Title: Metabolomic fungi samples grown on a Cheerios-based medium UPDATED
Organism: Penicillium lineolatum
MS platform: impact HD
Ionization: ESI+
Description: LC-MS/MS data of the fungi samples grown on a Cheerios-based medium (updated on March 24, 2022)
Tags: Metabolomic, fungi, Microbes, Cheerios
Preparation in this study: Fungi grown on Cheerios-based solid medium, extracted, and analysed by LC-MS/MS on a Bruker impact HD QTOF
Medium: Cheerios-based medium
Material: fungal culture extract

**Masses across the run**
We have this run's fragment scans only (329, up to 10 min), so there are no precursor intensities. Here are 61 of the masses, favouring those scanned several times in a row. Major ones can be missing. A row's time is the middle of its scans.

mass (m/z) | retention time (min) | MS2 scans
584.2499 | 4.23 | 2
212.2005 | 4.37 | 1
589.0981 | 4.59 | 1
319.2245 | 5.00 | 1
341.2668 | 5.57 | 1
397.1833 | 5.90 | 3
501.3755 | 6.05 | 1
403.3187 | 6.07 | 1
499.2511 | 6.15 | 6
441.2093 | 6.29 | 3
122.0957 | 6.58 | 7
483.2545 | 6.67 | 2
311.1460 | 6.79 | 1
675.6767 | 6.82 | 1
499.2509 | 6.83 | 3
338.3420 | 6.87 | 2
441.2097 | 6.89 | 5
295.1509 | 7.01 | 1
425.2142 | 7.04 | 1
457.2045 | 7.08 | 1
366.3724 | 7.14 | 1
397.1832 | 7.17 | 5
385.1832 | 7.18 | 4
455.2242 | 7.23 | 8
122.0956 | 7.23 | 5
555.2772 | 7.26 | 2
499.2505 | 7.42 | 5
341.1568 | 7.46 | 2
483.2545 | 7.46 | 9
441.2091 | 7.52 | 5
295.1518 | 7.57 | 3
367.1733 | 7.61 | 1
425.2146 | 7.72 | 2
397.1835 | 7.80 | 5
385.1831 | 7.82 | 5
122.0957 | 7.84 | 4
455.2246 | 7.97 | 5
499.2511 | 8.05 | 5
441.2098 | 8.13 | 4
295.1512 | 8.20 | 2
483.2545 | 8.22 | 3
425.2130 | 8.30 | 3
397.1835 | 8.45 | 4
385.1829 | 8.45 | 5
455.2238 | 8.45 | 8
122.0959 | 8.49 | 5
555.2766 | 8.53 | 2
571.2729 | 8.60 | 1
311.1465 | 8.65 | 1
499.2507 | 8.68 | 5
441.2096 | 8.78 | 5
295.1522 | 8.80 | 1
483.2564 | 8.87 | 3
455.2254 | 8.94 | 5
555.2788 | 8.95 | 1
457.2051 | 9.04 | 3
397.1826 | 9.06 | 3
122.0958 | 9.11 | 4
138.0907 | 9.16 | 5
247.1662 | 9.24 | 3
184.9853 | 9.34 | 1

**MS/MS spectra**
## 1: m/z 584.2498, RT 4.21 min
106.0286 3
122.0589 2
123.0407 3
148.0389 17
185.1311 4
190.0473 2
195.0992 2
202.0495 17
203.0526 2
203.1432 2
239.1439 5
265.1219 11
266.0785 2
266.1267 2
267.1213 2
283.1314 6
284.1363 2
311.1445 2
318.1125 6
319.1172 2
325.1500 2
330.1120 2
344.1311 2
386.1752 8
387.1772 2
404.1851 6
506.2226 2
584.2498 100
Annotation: Formula C31H37NO10, ion [M+H]+. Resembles Pyripyropene A (n1cccc(-c2cc3c(c(=O)o2)C(O)C2C4(C)CCC(OC(C)=O)C(C)(COC(C)=O)C4CC(OC(C)=O)C2(C)O3)c1) but not peak for peak; possibly an isomer.
Peak formulas, by exact mass: 106.0286: C6H4NO+; 122.0589: C7H8NO+; 148.0389: C8H6NO2+; 185.1311: C14H17+; 202.0495: C11H8NO3+; 203.1432: C14H19O+; 239.1439: C17H19O+; 265.1219: C18H17O2+; 283.1314: C18H19O3+; 318.1125: C20H16NO3+; 344.1311: C15H22NO8+; 386.1752: C25H24NO3+ (C6H14O7 lost); 404.1851: C25H26NO4+ (C6H12O6 lost); 584.2498: C31H38NO10+ (precursor)

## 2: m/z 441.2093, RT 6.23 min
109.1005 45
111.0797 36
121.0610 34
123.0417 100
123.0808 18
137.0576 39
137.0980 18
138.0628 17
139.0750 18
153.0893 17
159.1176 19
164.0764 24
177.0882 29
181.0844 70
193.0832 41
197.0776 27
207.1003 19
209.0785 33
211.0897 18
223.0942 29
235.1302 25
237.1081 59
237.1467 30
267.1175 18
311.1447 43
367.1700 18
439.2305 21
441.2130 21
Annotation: C20H34NaO9+; most likely C20H34O9 as [M+Na]+. No structure assigned. A better scan would help confirm this. Estimated probability 0.80.
Peak formulas, by exact mass: 109.1005: C8H13+; 111.0797: C7H11O+; 123.0808: C8H11O+; 139.0750: C8H11O2+; 153.0893: C7H14NaO2+; 159.1176: C12H15+; 207.1003: C12H15O3+; 311.1447: C14H24NaO6+ (C6H10O3 lost); 367.1700: C17H28NaO7+ (C3H6O2 lost); 441.2130: C20H34NaO9+ (precursor)

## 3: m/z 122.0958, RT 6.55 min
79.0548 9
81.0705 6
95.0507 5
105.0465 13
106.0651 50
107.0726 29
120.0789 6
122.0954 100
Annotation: C8H12N+; most likely C8H11N as [M+H]+. No structure assigned. Estimated probability 0.99. Class: Pyridines and derivatives.
Structure candidates for C8H11N [M+H]+, most likely first: 2,4,6-Trimethylpyridine, Cc1cc(C)nc(C)c1, p=0.38; 2,3,6-trimethylpyridine, Cc1ccc(C)c(C)n1, p=0.04; something else, p=0.58
Peak formulas, by exact mass: 79.0548: C6H7+ (C2H5N lost); 81.0705: C6H9+ (C2H3N lost); 106.0651: C7H8N+ (CH4 lost); 107.0726: C7H9N+•; 122.0954: C8H12N+ (precursor)

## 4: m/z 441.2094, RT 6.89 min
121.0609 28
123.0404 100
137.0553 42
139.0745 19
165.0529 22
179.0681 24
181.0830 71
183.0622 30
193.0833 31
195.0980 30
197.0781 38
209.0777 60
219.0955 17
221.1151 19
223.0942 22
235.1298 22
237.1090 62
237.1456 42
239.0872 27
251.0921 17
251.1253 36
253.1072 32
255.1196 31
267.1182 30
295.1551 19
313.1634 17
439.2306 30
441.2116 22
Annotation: C20H34NaO9+; most likely C20H34O9 as [M+Na]+. No structure assigned. A better scan would help confirm this. Estimated probability 0.81.
Peak formulas, by exact mass: 139.0745: C8H11O2+; 237.1456: C12H22NaO3+; 239.0872: C10H16NaO5+; 253.1072: C13H17O5+; 441.2116: C20H34NaO9+ (precursor)

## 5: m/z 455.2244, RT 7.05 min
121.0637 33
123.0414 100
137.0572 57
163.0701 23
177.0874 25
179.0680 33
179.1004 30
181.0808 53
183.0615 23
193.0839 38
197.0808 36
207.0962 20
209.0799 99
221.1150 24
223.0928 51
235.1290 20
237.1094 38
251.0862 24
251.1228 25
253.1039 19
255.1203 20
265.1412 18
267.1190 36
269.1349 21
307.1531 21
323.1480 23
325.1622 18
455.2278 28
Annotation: C21H36NaO9+; most likely C21H36O9 as [M+Na]+. No structure assigned. A better scan would help confirm this. Estimated probability 0.84.
Peak formulas, by exact mass: 221.1150: C11H18NaO3+; 253.1039: C11H18NaO5+; 269.1349: C12H22NaO5+ (C9H14O4 lost); 307.1531: C15H24NaO5+ (C6H12O4 lost); 323.1480: C15H24NaO6+ (C6H12O3 lost); 455.2278: C21H36NaO9+ (precursor)

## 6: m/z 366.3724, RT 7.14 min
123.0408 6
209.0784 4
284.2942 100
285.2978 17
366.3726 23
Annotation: Likely N-cyclohexyloctadecanamide, CCCCCCCCCCCCCCCCCC(=O)NC1CCCCC1 or a close isomer (C24H47NO, [M+H]+). A better scan would help confirm this. Estimated probability 0.73.
Peak formulas, by exact mass: 284.2942: C18H38NO+ (C6H10 lost); 366.3726: C24H48NO+ (precursor)

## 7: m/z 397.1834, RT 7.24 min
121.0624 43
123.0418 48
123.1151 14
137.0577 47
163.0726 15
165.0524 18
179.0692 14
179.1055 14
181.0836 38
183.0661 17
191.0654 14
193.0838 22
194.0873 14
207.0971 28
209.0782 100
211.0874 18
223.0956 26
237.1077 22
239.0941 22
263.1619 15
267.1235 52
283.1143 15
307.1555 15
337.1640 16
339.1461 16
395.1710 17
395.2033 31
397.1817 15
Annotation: C18H30NaO8+; most likely C18H30O8 as [M+Na]+. No structure assigned. Estimated probability 0.84.
Peak formulas, by exact mass: 283.1143: C12H20NaO6+ (C6H10O2 lost); 307.1555: C17H23O5+; 397.1817: C18H30NaO8+ (precursor)

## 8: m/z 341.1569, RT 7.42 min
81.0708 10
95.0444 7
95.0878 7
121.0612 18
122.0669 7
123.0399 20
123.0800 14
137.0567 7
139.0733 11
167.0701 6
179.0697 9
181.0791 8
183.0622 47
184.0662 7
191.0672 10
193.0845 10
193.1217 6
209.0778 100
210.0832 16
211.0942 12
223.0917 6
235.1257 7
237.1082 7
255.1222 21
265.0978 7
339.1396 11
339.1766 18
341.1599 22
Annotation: C15H26NaO7+; most likely C15H26O7 as [M+Na]+. No structure assigned. A better scan would help confirm this. Estimated probability 0.72.
Peak formulas, by exact mass: 81.0708: C6H9+; 123.0800: C8H11O+; 139.0733: C6H12NaO2+; 167.0701: C9H11O3+; 191.0672: C9H12NaO3+ (C6H14O4 lost); 193.1217: C12H17O2+; 211.0942: C9H16NaO4+ (C6H10O3 lost); 341.1599: C15H26NaO7+ (precursor)

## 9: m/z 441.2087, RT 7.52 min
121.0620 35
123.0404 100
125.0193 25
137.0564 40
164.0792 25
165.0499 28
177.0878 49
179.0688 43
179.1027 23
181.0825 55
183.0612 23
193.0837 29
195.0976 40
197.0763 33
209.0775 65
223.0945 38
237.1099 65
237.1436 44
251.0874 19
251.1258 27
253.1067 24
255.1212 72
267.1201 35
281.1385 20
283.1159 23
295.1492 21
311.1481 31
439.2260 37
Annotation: C20H34NaO9+; most likely C20H34O9 as [M+Na]+. No structure assigned. A better scan would help confirm this. Estimated probability 0.81.
Peak formulas, by exact mass: 251.0874: C11H16NaO5+ (C9H18O4 lost); 253.1067: C13H17O5+; 281.1385: C15H21O5+

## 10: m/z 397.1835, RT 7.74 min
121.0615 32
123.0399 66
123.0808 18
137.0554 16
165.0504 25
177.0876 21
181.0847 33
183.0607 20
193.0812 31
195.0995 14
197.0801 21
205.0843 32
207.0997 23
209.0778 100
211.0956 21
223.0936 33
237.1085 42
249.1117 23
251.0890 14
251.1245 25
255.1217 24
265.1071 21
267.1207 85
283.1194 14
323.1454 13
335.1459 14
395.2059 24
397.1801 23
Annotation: C18H30NaO8+; most likely C18H30O8 as [M+Na]+. No structure assigned. A better scan would help confirm this. Estimated probability 0.84.
Peak formulas, by exact mass: 123.0808: C8H11O+; 211.0956: C11H15O4+ (C7H15NaO4 lost); 251.0890: C11H16NaO5+ (C7H14O3 lost); 251.1245: C12H20NaO4+ (C6H10O4 lost); 323.1454: C15H24NaO6+ (C3H6O2 lost); 397.1801: C18H30NaO8+ (precursor)

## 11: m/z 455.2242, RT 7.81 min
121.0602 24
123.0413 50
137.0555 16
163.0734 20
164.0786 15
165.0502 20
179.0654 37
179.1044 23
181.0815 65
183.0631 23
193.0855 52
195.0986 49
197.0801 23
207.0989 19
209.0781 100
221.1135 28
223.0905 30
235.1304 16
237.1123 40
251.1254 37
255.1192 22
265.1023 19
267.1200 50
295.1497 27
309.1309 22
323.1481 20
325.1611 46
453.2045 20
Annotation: C21H36NaO9+; most likely C21H36O9 as [M+Na]+. No structure assigned. Estimated probability 0.88.
Peak formulas, by exact mass: 207.0989: C10H16NaO3+; 221.1135: C11H18NaO3+; 265.1023: C12H18NaO5+ (C9H18O4 lost); 309.1309: C14H22NaO6+ (C7H14O3 lost); 323.1481: C15H24NaO6+ (C6H12O3 lost); 325.1611: C15H26NaO6+ (C6H10O3 lost)

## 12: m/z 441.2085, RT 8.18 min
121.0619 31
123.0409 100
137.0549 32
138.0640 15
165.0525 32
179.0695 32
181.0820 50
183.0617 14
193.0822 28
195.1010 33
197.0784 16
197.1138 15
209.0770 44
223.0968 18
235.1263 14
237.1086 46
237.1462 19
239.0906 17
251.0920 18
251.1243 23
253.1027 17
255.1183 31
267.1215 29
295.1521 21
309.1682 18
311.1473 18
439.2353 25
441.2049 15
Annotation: C20H34NaO9+; most likely C20H34O9 as [M+Na]+. No structure assigned. A better scan would help confirm this. Estimated probability 0.81.
Peak formulas, by exact mass: 197.1138: C9H18NaO3+; 239.0906: C12H15O5+; 251.1243: C12H20NaO4+ (C8H14O5 lost); 253.1027: C11H18NaO5+ (C9H16O4 lost); 441.2049: C20H34NaO9+ (precursor)

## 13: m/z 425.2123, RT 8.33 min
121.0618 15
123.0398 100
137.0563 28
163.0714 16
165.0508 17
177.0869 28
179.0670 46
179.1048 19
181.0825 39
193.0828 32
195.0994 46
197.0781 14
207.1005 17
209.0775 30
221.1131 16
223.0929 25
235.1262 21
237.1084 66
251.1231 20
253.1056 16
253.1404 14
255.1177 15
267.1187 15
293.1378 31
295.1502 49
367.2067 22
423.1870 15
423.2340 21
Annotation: C20H34NaO8+; most likely C20H34O8 as [M+Na]+. No structure assigned. Estimated probability 0.90.
Peak formulas, by exact mass: 207.1005: C12H15O3+; 221.1131: C11H18NaO3+; 251.1231: C12H20NaO4+ (C8H14O4 lost); 253.1404: C12H22NaO4+ (C8H12O4 lost); 367.2067: C18H32NaO6+ (C2H2O2 lost)

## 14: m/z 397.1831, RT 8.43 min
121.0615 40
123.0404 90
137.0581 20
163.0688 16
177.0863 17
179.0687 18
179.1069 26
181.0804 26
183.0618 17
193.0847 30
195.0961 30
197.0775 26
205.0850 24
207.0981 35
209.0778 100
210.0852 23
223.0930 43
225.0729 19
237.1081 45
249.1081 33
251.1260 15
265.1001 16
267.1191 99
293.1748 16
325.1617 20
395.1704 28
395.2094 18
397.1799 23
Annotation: C18H30NaO8+; most likely C18H30O8 as [M+Na]+. No structure assigned. Estimated probability 0.86.
Peak formulas, by exact mass: 205.0850: C12H13O3+; 207.0981: C10H16NaO3+ (C8H14O5 lost); 225.0729: C9H14NaO5+ (C9H16O3 lost); 249.1081: C12H18NaO4+ (C6H12O4 lost); 251.1260: C12H20NaO4+ (C6H10O4 lost); 293.1748: C17H25O4+; 397.1799: C18H30NaO8+ (precursor)

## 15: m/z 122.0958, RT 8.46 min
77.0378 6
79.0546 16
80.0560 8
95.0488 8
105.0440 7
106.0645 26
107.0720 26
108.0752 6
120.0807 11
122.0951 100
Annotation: C8H12N+; most likely C8H11N as [M+H]+. No structure assigned. Estimated probability 1.00.
Structure candidates for C8H11N [M+H]+, most likely first: 2,4,6-Trimethylpyridine, Cc1cc(C)nc(C)c1, p=0.38; 2,3,6-trimethylpyridine, Cc1ccc(C)c(C)n1, p=0.04; something else, p=0.58
Peak formulas, by exact mass: 77.0378: C6H5+ (C2H7N lost); 79.0546: C6H7+ (C2H5N lost); 106.0645: C7H8N+ (CH4 lost); 107.0720: C7H9N+•; 122.0951: C8H12N+ (precursor)

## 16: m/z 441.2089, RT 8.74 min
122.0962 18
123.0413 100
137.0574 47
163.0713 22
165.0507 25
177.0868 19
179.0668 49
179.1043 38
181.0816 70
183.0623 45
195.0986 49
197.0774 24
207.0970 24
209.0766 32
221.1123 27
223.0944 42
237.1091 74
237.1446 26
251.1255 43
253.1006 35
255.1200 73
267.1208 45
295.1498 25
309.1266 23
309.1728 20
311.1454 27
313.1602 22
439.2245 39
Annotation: C20H34NaO9+; most likely C20H34O9 as [M+Na]+. No structure assigned. A better scan would help confirm this. Estimated probability 0.79.
Peak formulas, by exact mass: 237.1446: C12H22NaO3+; 311.1454: C14H24NaO6+ (C6H10O3 lost); 313.1602: C14H26NaO6+ (C6H8O3 lost)

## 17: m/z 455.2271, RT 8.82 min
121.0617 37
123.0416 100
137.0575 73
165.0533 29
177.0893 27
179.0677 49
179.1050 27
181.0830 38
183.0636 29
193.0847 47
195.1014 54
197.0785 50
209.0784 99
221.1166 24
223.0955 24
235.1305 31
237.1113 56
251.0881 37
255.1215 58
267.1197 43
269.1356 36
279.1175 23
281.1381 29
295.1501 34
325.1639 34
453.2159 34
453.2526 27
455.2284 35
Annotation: C21H36NaO9+; most likely C21H36O9 as [M+Na]+. No structure assigned. Estimated probability 0.81.
Peak formulas, by exact mass: 221.1166: C13H17O3+; 251.0881: C11H16NaO5+; 269.1356: C12H22NaO5+ (C9H14O4 lost); 281.1381: C15H21O5+; 455.2284: C21H36NaO9+ (precursor)

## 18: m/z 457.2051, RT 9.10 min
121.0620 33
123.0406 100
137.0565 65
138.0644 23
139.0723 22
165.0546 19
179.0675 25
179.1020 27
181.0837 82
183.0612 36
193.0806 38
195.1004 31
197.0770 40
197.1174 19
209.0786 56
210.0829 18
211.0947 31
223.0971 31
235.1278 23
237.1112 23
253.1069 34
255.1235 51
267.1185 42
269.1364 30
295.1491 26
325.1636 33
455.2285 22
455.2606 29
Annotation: C20H34NaO10+; most likely C20H34O10 as [M+Na]+. No structure assigned. A better scan would help confirm this. Estimated probability 0.80.
Peak formulas, by exact mass: 139.0723: C6H12NaO2+; 197.1174: C11H17O3+; 253.1069: C13H17O5+

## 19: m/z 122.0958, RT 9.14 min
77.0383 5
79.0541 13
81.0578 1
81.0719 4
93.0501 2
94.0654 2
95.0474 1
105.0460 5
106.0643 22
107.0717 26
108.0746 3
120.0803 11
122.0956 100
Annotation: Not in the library, but it fragments like 3,5-Dimethylpyridine (Cc1cncc(C)c1) offset by +14.0157 = +CH2. That gives C8H11N ([M+H]+). Suggests one more CH2 (methylated form or homolog). The formula is firmer than the structure.
Peak formulas, by exact mass: 77.0383: C6H5+ (C2H7N lost); 79.0541: C6H7+ (C2H5N lost); 94.0654: C6H8N+ (C2H4 lost); 106.0643: C7H8N+ (CH4 lost); 107.0717: C7H9N+•; 122.0956: C8H12N+ (precursor)

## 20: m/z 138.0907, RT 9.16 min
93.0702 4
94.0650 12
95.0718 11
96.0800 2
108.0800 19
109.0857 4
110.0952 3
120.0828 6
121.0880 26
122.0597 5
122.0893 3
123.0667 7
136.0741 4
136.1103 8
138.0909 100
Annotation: C8H12NO+; most likely C8H11NO as [M+H]+. No structure assigned. Estimated probability 0.91.
Peak formulas, by exact mass: 93.0702: C7H9+ (CH3NO lost); 94.0650: C6H8N+ (C2H4O lost); 96.0800: C6H10N+ (C2H2O lost); 108.0800: C7H10N+ (CH2O lost); 110.0952: C7H12N+ (CO lost); 121.0880: C8H11N+•; 122.0597: C7H8NO+ (CH4 lost); 123.0667: C7H9NO+•; 138.0909: C8H12NO+ (precursor)

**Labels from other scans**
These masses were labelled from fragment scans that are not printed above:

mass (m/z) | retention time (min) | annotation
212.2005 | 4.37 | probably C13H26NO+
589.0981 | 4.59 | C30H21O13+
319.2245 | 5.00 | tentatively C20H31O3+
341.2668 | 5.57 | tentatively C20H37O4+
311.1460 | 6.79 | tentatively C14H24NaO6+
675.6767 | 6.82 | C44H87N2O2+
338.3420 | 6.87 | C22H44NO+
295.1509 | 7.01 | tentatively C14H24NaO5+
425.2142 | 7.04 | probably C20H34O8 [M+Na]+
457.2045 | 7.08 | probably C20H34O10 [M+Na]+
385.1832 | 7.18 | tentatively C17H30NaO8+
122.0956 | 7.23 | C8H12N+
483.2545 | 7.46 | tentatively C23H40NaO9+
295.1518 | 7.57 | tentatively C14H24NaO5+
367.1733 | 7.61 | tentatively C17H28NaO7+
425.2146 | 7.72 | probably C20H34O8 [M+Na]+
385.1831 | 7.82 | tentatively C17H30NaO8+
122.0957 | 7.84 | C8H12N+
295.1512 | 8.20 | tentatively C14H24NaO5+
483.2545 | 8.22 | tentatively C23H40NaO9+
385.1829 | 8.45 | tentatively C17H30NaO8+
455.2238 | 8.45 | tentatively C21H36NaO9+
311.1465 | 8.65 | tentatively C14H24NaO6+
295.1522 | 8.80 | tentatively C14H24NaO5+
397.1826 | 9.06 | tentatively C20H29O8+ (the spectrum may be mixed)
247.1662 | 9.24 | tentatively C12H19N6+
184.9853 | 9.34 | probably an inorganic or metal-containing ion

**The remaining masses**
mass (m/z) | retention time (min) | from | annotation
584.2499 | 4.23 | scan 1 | tentatively Pyripyropene A or an isomer, C31H37NO10 [M+H]+
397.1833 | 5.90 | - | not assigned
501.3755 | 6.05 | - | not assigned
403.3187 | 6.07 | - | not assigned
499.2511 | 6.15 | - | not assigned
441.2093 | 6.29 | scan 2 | probably C20H34O9 [M+Na]+
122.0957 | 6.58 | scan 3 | probably C8H11N [M+H]+
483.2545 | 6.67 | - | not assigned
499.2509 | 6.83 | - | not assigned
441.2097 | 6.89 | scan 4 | probably C20H34O9 [M+Na]+
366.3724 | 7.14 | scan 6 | likely N-cyclohexyloctadecanamide or an isomer, C24H47NO [M+H]+, usually a lab contaminant
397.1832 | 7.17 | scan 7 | probably C18H30O8 [M+Na]+
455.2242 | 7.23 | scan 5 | probably C21H36O9 [M+Na]+
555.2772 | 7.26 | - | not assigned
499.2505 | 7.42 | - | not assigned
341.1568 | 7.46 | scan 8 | probably C15H26O7 [M+Na]+
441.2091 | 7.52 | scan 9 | probably C20H34O9 [M+Na]+
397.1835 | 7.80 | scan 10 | probably C18H30O8 [M+Na]+
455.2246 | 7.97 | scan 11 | probably C21H36O9 [M+Na]+
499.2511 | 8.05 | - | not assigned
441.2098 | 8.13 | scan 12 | probably C20H34O9 [M+Na]+
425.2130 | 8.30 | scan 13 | probably C20H34O8 [M+Na]+
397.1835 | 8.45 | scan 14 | probably C18H30O8 [M+Na]+
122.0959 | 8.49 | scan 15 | probably C8H11N [M+H]+
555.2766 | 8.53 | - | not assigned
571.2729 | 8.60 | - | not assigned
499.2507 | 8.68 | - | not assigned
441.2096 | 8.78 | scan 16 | probably C20H34O9 [M+Na]+
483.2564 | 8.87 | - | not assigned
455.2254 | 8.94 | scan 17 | probably C21H36O9 [M+Na]+
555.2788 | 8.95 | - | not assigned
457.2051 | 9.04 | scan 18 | probably C20H34O10 [M+Na]+
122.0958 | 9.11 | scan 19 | probably C8H11N [M+H]+
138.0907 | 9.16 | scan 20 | probably C8H11NO [M+H]+

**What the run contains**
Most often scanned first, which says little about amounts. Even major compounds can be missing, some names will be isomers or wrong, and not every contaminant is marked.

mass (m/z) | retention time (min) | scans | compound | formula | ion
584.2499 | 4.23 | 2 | tentatively Pyripyropene A or an isomer | C31H37NO10 | [M+H]+
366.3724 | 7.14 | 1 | likely N-cyclohexyloctadecanamide or an isomer, usually a lab contaminant | C24H47NO | [M+H]+